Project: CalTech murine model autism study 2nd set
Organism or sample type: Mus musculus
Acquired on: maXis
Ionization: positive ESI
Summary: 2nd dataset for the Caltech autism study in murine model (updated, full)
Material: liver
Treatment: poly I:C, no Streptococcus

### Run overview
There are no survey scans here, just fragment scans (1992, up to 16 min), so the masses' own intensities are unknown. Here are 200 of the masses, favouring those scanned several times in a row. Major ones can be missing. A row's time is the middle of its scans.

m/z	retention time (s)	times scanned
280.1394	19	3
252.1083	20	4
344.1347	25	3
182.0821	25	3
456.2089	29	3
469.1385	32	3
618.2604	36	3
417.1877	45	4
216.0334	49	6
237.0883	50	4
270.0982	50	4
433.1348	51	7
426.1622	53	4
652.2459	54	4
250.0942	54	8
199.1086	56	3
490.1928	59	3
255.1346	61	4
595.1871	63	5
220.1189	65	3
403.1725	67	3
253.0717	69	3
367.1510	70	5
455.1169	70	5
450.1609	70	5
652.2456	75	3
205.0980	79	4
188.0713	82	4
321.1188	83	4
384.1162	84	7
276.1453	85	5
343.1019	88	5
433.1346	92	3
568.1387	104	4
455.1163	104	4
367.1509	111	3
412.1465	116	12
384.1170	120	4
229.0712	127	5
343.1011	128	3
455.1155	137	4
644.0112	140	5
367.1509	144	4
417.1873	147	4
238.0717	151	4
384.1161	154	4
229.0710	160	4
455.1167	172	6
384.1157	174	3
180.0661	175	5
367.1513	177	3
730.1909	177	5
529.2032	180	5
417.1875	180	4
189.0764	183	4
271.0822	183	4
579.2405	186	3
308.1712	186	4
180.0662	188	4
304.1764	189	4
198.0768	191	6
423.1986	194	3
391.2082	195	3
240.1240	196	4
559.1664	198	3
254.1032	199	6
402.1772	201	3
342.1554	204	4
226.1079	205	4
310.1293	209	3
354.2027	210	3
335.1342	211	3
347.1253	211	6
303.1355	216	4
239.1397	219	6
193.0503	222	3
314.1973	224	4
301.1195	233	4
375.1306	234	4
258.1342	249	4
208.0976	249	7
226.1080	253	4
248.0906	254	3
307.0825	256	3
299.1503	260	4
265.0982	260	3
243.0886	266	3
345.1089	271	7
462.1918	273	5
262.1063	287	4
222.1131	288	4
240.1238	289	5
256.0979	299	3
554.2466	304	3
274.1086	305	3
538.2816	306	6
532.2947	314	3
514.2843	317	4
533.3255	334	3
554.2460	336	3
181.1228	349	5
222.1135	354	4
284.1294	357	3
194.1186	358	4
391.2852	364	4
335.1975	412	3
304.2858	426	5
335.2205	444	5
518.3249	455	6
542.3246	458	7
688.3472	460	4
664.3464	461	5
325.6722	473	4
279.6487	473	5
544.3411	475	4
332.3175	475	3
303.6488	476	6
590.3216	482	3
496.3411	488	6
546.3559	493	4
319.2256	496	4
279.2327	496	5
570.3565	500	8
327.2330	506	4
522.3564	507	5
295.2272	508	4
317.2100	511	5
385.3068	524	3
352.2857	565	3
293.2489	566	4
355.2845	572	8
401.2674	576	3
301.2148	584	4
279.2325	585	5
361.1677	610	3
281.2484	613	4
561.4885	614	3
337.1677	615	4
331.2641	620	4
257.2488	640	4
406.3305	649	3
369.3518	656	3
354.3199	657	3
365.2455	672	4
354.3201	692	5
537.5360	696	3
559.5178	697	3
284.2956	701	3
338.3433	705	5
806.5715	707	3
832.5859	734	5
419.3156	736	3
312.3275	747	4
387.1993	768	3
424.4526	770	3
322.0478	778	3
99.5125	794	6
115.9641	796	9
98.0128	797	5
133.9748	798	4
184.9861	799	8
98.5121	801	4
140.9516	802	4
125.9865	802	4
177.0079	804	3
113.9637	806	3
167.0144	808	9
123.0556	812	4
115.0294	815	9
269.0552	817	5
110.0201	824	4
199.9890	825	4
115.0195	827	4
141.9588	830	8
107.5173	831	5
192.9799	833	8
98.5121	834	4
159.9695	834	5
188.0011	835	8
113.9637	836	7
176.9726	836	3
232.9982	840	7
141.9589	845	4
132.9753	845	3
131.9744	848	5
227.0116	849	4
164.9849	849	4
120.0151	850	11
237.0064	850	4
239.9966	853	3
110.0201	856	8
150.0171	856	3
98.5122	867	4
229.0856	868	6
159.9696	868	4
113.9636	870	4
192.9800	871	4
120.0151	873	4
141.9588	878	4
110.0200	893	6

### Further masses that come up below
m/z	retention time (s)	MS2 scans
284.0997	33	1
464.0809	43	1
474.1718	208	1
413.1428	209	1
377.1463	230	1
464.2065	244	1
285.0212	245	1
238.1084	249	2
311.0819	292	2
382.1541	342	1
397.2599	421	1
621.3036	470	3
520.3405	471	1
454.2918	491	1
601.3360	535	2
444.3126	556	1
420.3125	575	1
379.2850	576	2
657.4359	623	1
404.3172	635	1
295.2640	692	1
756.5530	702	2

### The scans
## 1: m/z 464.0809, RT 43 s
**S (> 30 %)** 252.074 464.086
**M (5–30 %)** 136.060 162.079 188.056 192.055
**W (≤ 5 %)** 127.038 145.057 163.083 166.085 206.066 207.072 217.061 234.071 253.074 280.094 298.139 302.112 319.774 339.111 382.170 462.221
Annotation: C14H18N5O11P, [M+H]+: 2-[[9-[(2S,3S,4R,5R)-3,4-dihydroxy-5-(phosphonooxymethyl)oxolan-2-yl]purin-6-yl]amino]butanedioic acid or an isomer (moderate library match). O=C(O)CC(Nc1ncnc2c1ncn2C1OC(COP(=O)(O)O)C(O)C1O)C(=O)O.
Fragment ions:
464.086 C14H19N5O11P+ precursor
207.072 C5H11N4O5+
136.060 C4H10NO4+

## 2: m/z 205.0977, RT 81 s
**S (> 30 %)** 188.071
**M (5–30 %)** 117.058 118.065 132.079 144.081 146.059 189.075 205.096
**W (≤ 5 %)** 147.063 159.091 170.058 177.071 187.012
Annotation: [M+H]+, C11H12N2O2, C(N)(Cc1c[nH]c2ccccc12)C(=O)O, Tryptophan [level 2] Could also be O=C(O)CNCc1c[nH]c2ccccc12.
Fragment ions:
205.096 C11H13N2O2+ precursor
188.071 C11H10NO2+ loss of NH3
144.081 C10H10N+ loss of CH3NO2
118.065 C8H8N+ loss of C3H5NO2

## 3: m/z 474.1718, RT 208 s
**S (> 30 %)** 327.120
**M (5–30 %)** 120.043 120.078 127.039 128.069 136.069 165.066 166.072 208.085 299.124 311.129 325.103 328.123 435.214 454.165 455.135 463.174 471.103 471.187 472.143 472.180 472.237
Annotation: Tentatively Folinic acid, Nc1nc(=O)c2c([nH]1)NCC(CNc1ccc(C(=O)NC(CCC(=O)O)C(=O)O)cc1)N2C=O (C20H23N7O7, [M+H]+). (p = 0.58).
Fragment ions:
325.103 C14H17N2O7+
165.066 C8H9N2O2+
127.039 C6H7O3+
Possible structures for C20H23N7O7 [M+H]+ (probability):
Folinic acid, Nc1nc(=O)c2c([nH]1)NCC(CNc1ccc(C(=O)NC(CCC(=O)O)C(=O)O)cc1)N2C=O (0.58)
other (0.42)

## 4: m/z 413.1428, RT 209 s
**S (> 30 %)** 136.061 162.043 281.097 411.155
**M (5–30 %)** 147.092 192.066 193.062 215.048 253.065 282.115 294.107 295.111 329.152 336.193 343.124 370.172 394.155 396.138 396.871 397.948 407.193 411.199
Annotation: Likely N6-Threonylcarbamoyladenosine, CC(O)C(NC(=O)Nc1ncnc2c1ncn2C1OC(CO)C(O)C1O)C(=O)O or a close isomer (C15H20N6O8, [M+H]+).

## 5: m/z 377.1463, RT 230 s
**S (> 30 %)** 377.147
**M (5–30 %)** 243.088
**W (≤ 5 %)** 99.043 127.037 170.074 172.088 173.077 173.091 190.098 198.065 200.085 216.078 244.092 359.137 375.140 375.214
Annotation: C17H20N4O6, [M+H]+: Riboflavin or an isomer (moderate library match). Cc1cc2nc3c(=O)[nH]c(=O)nc-3n(CC(O)C(O)C(O)CO)c2cc1C.
Fragment ions:
377.147 C17H21N4O6+ precursor
359.137 C17H19N4O5+ loss of H2O
216.078 C11H10N3O2+
190.098 C10H12N3O+
172.088 C10H10N3+

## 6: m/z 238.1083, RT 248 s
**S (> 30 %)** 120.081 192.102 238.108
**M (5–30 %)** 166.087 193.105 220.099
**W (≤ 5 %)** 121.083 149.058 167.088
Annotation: Tentatively N-lactoyl-phenylalanine, CC(O)C(=O)NC(Cc1ccccc1)C(=O)O (C12H15NO4, [M+H]+). (p = 0.61).
Fragment ions:
238.108 C12H16NO4+ precursor
192.102 C11H14NO2+ loss of CH2O2
166.087 C9H12NO2+ loss of C3H4O2
120.081 C8H10N+
Possible structures for C12H15NO4 [M+H]+ (probability):
N-lactoyl-phenylalanine, CC(O)C(=O)NC(Cc1ccccc1)C(=O)O (0.61)
3-hydroxypropionyl phenylalanine, O=C(CCO)NC(Cc1ccccc1)C(=O)O (0.07)
other (0.32)

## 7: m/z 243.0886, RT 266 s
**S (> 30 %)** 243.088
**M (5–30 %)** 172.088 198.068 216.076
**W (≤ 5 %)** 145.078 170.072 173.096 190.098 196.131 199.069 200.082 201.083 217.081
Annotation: Neutral formula C12H10N4O2 ([M+H]+); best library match lumichrome, SMILES Cc1cc2nc3nc(O)nc(O)c3nc2cc1C.
Fragment ions:
243.088 C12H11N4O2+ precursor
216.076 C11H10N3O2+ loss of HCN
200.082 C11H10N3O+ loss of HNCO
198.068 C11H8N3O+ loss of CH3NO
172.088 C10H10N3+ loss of C2HNO2
170.072 C10H8N3+ loss of C2H3NO2

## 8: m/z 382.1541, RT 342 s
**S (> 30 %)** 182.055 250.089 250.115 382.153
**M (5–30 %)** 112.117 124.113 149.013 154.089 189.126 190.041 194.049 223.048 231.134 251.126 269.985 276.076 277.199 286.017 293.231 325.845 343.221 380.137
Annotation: [M+H]+ of C16H23N5O4S, probably CSc1nc(NCC=C(C)C)c2ncn(C3OC(CO)C(O)C3O)c2n1.

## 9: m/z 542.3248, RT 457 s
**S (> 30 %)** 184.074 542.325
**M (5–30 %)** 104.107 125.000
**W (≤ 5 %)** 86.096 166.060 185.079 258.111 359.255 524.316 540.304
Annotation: Lipid: LPC 20:5 (C28H48NO7P, [M+H]+).
Fragment ions:
542.325 C28H49NO7P+ precursor
524.316 C28H47NO6P+ loss of H2O
258.111 C8H21NO6P+
184.074 C5H15NO4P+
125.000 C2H6O4P+
104.107 C5H14NO+
86.096 C5H12N+

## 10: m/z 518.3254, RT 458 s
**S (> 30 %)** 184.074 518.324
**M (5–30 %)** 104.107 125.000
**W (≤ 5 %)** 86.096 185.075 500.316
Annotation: Lipid: LPC 18:3 (C26H48NO7P, [M+H]+).
Fragment ions:
518.324 C26H49NO7P+ precursor
500.316 C26H47NO6P+ loss of H2O
184.074 C5H15NO4P+
125.000 C2H6O4P+
104.107 C5H14NO+

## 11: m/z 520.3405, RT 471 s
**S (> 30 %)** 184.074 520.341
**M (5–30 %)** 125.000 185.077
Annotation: Probably LPC 18:2, C26H50NO7P, as [M+H]+. (p = 0.84).
Fragment ions:
520.341 C26H51NO7P+ precursor
184.074 C5H15NO4P+
125.000 C2H6O4P+

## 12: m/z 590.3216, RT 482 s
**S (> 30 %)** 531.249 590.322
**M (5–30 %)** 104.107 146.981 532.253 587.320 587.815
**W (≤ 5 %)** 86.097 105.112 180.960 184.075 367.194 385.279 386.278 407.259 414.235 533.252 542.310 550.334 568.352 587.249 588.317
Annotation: Probably LPC 22:6, C30H50NO7P, as [M+Na]+. (p = 0.89).
Fragment ions:
590.322 C30H50NNaO7P+ precursor
531.249 C27H41NaO7P+ loss of C3H9N
184.075 C12H10NO+
146.981 C2H5NaO4P+
104.107 C5H14NO+
86.097 C5H12N+

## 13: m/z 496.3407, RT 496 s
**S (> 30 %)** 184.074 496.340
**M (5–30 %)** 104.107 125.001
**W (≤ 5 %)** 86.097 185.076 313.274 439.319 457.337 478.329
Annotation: [M+H]+ of LPC 16:0, C24H50NO7P (rule-based lipid annotation). The spectrum gives chain length, not branching or attachment site.
Fragment ions:
496.340 C24H51NO7P+ precursor
478.329 C24H49NO6P+ loss of H2O
313.274 C19H37O3+
184.074 C5H15NO4P+
125.001 C2H6O4P+
104.107 C5H14NO+

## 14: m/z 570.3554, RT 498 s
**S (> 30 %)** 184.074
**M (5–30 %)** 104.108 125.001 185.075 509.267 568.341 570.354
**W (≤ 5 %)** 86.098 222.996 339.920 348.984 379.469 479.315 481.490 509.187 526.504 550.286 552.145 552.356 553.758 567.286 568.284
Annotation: Lipid: LPC 22:5 (C30H52NO7P, [M+H]+).
Fragment ions:
570.354 C30H53NO7P+ precursor
184.074 C5H15NO4P+
104.108 C5H14NO+

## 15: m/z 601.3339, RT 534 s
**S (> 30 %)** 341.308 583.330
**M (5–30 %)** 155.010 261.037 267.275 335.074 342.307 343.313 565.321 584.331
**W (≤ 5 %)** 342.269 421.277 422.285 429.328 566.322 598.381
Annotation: Lipid LPI 18:0 (C27H53O12P, [M+H]+); chains and positions are not fixed. (p = 0.93).
Fragment ions:
341.308 C21H41O3+
335.074 C9H20O11P+
261.037 C6H14O9P+
155.010 C3H8O5P+

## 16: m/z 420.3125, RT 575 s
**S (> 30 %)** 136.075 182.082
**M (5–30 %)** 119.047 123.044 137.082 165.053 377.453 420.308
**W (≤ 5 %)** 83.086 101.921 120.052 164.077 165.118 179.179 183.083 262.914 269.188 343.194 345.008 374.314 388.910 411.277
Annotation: Tentatively Tyr-C16:0, CCCCCCCCCCCCCCCC(=O)NC(Cc1ccc(O)cc1)C(=O)O or a related isomer (C25H41NO4, [M+H]+). This scan alone may not settle the call. (p = 0.66).
Fragment ions:
420.308 C25H42NO4+ precursor
182.082 C9H12NO3+
179.179 C13H23+
137.082 C5H13O4+
136.075 C8H10NO+
123.044 C7H7O2+
83.086 C6H11+
Possible structures for C25H41NO4 [M+H]+ (probability):
Tyr-C16:0, CCCCCCCCCCCCCCCC(=O)NC(Cc1ccc(O)cc1)C(=O)O (0.18)
other (0.82)

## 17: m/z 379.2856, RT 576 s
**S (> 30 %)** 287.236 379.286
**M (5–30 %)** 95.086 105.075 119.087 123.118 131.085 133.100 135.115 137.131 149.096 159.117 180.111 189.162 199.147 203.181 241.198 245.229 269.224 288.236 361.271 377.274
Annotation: Tentatively the lipid MG 20:4 (C23H38O4, [M+H]+).

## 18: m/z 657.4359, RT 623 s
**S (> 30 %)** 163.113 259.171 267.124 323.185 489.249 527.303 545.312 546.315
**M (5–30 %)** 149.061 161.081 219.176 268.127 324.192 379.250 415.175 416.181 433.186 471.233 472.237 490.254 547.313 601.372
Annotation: Tentatively CC(C)(C)c1cc(CCC(=O)OCC(CO)(CO)COC(=O)CCc2cc(C(C)(C)C)c(O)c(C(C)(C)C)c2)cc(C(C)(C)C)c1O or a related isomer (C39H60O8, [M+H]+). (p = 0.52).
Fragment ions:
601.372 C35H53O8+ loss of C4H8
545.312 C31H45O8+
527.303 C31H43O7+
489.249 C27H37O8+
433.186 C23H29O8+
415.175 C23H27O7+
379.250 C22H35O5+
324.192 C18H28O5+•
323.185 C18H27O5+
267.124 C14H19O5+
259.171 C17H23O2+
219.176 C15H23O+
163.113 C11H15O+
161.081 C7H13O4+
149.061 C9H9O2+
Possible structures for C39H60O8 [M+H]+ (probability):
CC(C)(C)c1cc(CCC(=O)OCC(CO)(CO)COC(=O)CCc2cc(C(C)(C)C)c(O)c(C(C)(C)C)c2)cc(C(C)(C)C)c1O (0.35)
CC(C)(C)c1cc(CCC(=O)OCC(C)(COC(=O)CCc2cc(C(C)(C)C)c(O)c(C(C)(C)C)c2)C(O)O)cc(C(C)(C)C)c1O (0.04)
other (0.61)

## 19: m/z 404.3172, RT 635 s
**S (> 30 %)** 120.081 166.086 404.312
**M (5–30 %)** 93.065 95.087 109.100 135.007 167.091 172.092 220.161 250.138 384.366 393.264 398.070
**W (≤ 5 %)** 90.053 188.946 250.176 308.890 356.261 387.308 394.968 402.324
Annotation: Tentatively Phe-C16:0, CCCCCCCCCCCCCCCC(=O)NC(Cc1ccccc1)C(=O)O or a related isomer (C25H41NO3, [M+H]+). This scan alone may not settle the call. (p = 0.70).
Fragment ions:
404.312 C25H42NO3+ precursor
356.261 C23H34NO2+
166.086 C9H12NO2+
120.081 C8H10N+
95.087 C7H11+
Possible structures for C25H41NO3 [M+H]+ (probability):
Phe-C16:0, CCCCCCCCCCCCCCCC(=O)NC(Cc1ccccc1)C(=O)O (0.38)
other (0.62)

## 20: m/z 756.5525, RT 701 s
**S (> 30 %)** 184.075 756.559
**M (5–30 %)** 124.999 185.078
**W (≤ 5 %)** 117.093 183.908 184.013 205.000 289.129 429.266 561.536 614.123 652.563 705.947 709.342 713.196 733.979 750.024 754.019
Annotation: [M+H]+ of PC 34:3, C42H78NO8P (rule-based lipid annotation).
Fragment ions:
756.559 C42H79NO8P+ precursor
184.075 C5H15NO4P+

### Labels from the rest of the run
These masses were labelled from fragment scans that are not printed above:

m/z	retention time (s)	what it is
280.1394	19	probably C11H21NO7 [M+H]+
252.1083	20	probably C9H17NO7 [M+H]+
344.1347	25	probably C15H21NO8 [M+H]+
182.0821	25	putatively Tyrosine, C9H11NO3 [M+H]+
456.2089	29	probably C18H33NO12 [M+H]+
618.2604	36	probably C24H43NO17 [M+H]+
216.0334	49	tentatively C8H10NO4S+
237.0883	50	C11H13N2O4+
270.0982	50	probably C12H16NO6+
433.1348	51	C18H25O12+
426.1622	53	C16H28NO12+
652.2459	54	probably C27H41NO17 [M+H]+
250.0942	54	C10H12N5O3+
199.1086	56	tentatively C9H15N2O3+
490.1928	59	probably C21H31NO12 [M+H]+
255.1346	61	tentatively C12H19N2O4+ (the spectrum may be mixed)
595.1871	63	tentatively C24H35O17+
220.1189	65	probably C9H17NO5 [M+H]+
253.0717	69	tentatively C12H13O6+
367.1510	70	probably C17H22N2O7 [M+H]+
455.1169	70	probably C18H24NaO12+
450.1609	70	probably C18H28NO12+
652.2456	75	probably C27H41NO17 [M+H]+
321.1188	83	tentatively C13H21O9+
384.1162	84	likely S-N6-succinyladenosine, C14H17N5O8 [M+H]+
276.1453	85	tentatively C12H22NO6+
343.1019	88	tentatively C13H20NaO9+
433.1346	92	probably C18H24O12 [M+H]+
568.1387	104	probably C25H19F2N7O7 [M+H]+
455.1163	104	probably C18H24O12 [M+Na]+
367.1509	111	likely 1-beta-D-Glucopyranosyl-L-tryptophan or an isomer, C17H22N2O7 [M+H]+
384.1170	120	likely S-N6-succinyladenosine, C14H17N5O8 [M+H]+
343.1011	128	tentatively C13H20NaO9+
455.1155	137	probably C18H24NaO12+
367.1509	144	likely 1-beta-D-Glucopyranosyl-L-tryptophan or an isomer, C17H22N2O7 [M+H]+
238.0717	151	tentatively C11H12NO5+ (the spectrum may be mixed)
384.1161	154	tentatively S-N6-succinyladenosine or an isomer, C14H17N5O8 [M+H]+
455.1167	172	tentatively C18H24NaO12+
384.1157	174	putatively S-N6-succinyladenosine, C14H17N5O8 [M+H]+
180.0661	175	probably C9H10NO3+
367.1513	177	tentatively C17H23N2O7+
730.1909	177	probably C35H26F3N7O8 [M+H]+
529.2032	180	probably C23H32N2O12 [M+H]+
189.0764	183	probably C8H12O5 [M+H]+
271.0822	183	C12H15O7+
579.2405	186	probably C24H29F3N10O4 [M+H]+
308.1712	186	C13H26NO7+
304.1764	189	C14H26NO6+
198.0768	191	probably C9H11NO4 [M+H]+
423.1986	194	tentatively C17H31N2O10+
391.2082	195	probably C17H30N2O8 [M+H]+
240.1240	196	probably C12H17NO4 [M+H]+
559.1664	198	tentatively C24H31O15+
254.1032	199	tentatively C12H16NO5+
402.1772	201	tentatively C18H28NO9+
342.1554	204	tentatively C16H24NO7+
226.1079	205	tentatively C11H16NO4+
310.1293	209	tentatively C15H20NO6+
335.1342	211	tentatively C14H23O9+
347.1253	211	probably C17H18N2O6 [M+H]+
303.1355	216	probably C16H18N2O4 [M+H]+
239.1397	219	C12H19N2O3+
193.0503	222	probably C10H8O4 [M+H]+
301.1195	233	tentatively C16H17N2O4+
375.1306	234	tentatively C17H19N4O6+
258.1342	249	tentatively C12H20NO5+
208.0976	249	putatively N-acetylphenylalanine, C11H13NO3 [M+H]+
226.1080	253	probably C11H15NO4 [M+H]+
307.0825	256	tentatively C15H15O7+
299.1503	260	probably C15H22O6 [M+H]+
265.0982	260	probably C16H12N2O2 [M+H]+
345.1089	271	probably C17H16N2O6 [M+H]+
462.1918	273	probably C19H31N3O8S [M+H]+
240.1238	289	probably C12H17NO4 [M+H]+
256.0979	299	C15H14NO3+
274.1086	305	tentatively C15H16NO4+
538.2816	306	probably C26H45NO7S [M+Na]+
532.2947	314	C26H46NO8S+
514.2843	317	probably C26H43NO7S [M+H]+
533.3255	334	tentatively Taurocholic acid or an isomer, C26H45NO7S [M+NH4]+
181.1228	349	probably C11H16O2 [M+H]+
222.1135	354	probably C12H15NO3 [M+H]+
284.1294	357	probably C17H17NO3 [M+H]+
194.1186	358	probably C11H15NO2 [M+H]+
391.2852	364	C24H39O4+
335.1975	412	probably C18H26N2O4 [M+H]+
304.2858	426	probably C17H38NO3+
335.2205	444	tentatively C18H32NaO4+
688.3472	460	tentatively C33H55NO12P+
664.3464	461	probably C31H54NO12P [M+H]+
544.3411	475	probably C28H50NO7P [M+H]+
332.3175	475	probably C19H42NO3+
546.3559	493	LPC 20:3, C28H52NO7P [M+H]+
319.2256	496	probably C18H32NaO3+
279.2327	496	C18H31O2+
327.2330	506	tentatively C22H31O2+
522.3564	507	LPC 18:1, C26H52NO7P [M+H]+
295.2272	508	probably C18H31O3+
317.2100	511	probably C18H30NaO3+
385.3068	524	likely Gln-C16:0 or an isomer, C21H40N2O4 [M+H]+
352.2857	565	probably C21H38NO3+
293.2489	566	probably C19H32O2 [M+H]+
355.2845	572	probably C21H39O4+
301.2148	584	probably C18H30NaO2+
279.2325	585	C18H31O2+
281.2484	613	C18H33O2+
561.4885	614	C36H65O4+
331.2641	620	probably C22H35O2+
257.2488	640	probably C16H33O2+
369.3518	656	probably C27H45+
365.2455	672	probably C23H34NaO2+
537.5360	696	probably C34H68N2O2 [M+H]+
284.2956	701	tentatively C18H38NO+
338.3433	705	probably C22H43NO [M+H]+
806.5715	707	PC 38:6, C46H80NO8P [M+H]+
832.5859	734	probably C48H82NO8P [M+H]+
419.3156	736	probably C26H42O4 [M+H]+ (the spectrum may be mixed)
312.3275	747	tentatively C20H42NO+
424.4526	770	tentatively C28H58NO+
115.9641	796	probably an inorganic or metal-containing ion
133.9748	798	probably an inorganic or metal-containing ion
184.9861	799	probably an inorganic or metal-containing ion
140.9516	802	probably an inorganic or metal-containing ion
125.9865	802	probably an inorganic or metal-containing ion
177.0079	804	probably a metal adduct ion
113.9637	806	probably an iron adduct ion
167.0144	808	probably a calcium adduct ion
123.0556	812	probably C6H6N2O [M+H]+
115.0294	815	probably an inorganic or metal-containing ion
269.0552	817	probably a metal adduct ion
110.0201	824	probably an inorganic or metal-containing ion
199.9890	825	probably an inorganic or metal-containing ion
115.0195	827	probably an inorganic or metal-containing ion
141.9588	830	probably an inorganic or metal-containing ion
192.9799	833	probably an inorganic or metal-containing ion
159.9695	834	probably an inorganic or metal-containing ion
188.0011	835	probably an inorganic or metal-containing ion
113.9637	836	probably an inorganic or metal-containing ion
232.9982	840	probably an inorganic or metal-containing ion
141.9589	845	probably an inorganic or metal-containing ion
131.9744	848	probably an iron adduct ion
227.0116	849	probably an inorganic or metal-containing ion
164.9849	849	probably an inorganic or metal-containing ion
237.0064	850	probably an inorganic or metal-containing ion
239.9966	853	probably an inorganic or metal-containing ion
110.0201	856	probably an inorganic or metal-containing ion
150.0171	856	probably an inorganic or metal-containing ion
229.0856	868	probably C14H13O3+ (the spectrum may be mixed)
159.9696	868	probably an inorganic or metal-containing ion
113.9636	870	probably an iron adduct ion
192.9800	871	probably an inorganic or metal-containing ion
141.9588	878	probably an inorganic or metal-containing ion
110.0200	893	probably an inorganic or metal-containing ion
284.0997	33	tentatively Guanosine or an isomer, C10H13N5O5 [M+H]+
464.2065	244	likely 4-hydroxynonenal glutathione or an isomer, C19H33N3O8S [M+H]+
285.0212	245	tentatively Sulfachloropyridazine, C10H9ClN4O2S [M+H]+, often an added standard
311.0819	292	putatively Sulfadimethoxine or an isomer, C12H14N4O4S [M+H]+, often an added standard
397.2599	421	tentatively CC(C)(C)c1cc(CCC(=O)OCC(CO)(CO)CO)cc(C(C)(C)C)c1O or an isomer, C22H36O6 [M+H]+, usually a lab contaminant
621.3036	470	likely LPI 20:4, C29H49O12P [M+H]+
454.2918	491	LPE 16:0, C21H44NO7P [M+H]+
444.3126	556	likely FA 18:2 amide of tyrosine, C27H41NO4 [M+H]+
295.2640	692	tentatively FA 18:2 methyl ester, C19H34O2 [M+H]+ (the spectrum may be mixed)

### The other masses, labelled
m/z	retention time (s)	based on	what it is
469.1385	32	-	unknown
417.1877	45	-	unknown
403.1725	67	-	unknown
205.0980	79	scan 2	putatively Tryptophan or an isomer, C11H12N2O2 [M+H]+
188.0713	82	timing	probably [M+H-NH3]+ of the molecule that gives 205.0980 (putatively Tryptophan or an isomer)
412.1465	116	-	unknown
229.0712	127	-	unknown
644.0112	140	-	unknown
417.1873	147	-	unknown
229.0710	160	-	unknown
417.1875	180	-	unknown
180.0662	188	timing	probably [M+H-H2O]+ of the molecule that gives 198.0768 (C9H11NO4)
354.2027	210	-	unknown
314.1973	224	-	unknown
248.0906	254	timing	probably [M+Na]+ of the molecule that gives 226.1080 (C11H15NO4)
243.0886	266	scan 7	putatively lumichrome, C12H10N4O2 [M+H]+
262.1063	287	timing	probably [M+Na]+ of the molecule that gives 240.1238 (C12H17NO4)
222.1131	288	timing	probably [M+H-H2O]+ of the molecule that gives 240.1238 (C12H17NO4)
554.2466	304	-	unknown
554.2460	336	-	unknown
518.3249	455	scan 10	LPC 18:3, C26H48NO7P [M+H]+
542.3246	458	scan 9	LPC 20:5, C28H48NO7P [M+H]+
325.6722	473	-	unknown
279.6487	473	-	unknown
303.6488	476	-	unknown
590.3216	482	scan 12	likely LPC 22:6, C30H50NO7P [M+Na]+
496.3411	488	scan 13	LPC 16:0, C24H50NO7P [M+H]+
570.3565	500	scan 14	LPC 22:5, C30H52NO7P [M+H]+
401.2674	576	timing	probably [M+Na]+ of the molecule that gives 379.2850 (tentatively MG 20:4)
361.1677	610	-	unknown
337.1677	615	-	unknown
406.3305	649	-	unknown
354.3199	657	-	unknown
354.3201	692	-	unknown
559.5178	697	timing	probably [M+Na]+ of the molecule that gives 537.5360 (C34H68N2O2)
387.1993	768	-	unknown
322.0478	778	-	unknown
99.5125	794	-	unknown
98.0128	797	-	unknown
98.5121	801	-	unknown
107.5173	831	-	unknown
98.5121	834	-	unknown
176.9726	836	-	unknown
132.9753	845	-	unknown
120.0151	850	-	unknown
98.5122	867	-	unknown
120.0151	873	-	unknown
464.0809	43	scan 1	tentatively 2-[[9-[(2S,3S,4R,5R)-3,4-dihydroxy-5-(phosphonooxymethyl)oxolan-2-yl]purin-6-yl]amino]butanedioic acid or an isomer, C14H18N5O11P [M+H]+
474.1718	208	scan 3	tentatively Folinic acid, C20H23N7O7 [M+H]+
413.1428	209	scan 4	likely N6-Threonylcarbamoyladenosine or an isomer, C15H20N6O8 [M+H]+
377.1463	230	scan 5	tentatively Riboflavin or an isomer, C17H20N4O6 [M+H]+
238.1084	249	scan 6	tentatively N-lactoyl-phenylalanine, C12H15NO4 [M+H]+
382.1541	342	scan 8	likely CSc1nc(NCC=C(C)C)c2ncn(C3OC(CO)C(O)C3O)c2n1, C16H23N5O4S [M+H]+
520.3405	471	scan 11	likely LPC 18:2, C26H50NO7P [M+H]+
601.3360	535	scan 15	LPI 18:0, C27H53O12P [M+H]+
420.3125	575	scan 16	tentatively Tyr-C16:0 or an isomer, C25H41NO4 [M+H]+
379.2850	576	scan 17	tentatively MG 20:4, C23H38O4 [M+H]+
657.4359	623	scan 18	tentatively CC(C)(C)c1cc(CCC(=O)OCC(CO)(CO)COC(=O)CCc2cc(C(C)(C)C)c(O)c(C(C)(C)C)c2)cc(C(C)(C)C)c1O or an isomer, C39H60O8 [M+H]+, usually a lab contaminant
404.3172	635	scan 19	tentatively Phe-C16:0 or an isomer, C25H41NO3 [M+H]+
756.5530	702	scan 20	PC 34:3, C42H78NO8P [M+H]+

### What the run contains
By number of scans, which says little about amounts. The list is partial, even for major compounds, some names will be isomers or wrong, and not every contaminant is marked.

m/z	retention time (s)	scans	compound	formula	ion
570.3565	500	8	LPC 22:5	C30H52NO7P	[M+H]+
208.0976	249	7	putatively N-acetylphenylalanine	C11H13NO3	[M+H]+
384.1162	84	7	likely S-N6-succinyladenosine	C14H17N5O8	[M+H]+
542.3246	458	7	LPC 20:5	C28H48NO7P	[M+H]+
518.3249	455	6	LPC 18:3	C26H48NO7P	[M+H]+
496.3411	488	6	LPC 16:0	C24H50NO7P	[M+H]+
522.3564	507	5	LPC 18:1	C26H52NO7P	[M+H]+
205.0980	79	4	putatively Tryptophan or an isomer	C11H12N2O2	[M+H]+
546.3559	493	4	LPC 20:3	C28H52NO7P	[M+H]+
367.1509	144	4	likely 1-beta-D-Glucopyranosyl-L-tryptophan or an isomer	C17H22N2O7	[M+H]+
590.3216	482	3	likely LPC 22:6	C30H50NO7P	[M+Na]+
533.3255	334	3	tentatively Taurocholic acid or an isomer	C26H45NO7S	[M+NH4]+
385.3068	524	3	likely Gln-C16:0 or an isomer	C21H40N2O4	[M+H]+
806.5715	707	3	PC 38:6	C46H80NO8P	[M+H]+
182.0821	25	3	putatively Tyrosine	C9H11NO3	[M+H]+
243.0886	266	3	putatively lumichrome	C12H10N4O2	[M+H]+
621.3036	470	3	likely LPI 20:4	C29H49O12P	[M+H]+
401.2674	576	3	tentatively MG 20:4	C23H38O4	probably [M+Na]+
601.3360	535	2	LPI 18:0	C27H53O12P	[M+H]+
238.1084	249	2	tentatively N-lactoyl-phenylalanine	C12H15NO4	[M+H]+
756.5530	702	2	PC 34:3	C42H78NO8P	[M+H]+
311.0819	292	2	putatively Sulfadimethoxine or an isomer, often an added standard	C12H14N4O4S	[M+H]+
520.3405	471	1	likely LPC 18:2	C26H50NO7P	[M+H]+
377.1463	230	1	tentatively Riboflavin or an isomer	C17H20N4O6	[M+H]+
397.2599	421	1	tentatively CC(C)(C)c1cc(CCC(=O)OCC(CO)(CO)CO)cc(C(C)(C)C)c1O or an isomer, usually a lab contaminant	C22H36O6	[M+H]+
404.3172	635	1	tentatively Phe-C16:0 or an isomer	C25H41NO3	[M+H]+
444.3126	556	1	likely FA 18:2 amide of tyrosine	C27H41NO4	[M+H]+
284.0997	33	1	tentatively Guanosine or an isomer	C10H13N5O5	[M+H]+
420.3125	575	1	tentatively Tyr-C16:0 or an isomer	C25H41NO4	[M+H]+
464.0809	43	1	tentatively 2-[[9-[(2S,3S,4R,5R)-3,4-dihydroxy-5-(phosphonooxymethyl)oxolan-2-yl]purin-6-yl]amino]butanedioic acid or an isomer	C14H18N5O11P	[M+H]+
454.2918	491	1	LPE 16:0	C21H44NO7P	[M+H]+
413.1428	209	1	likely N6-Threonylcarbamoyladenosine or an isomer	C15H20N6O8	[M+H]+
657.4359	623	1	tentatively CC(C)(C)c1cc(CCC(=O)OCC(CO)(CO)COC(=O)CCc2cc(C(C)(C)C)c(O)c(C(C)(C)C)c2)cc(C(C)(C)C)c1O or an isomer, usually a lab contaminant	C39H60O8	[M+H]+
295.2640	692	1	tentatively FA 18:2 methyl ester (the spectrum may be mixed)	C19H34O2	[M+H]+
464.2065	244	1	likely 4-hydroxynonenal glutathione or an isomer	C19H33N3O8S	[M+H]+
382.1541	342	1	likely CSc1nc(NCC=C(C)C)c2ncn(C3OC(CO)C(O)C3O)c2n1	C16H23N5O4S	[M+H]+
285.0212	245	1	tentatively Sulfachloropyridazine, often an added standard	C10H9ClN4O2S	[M+H]+
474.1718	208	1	tentatively Folinic acid	C20H23N7O7	[M+H]+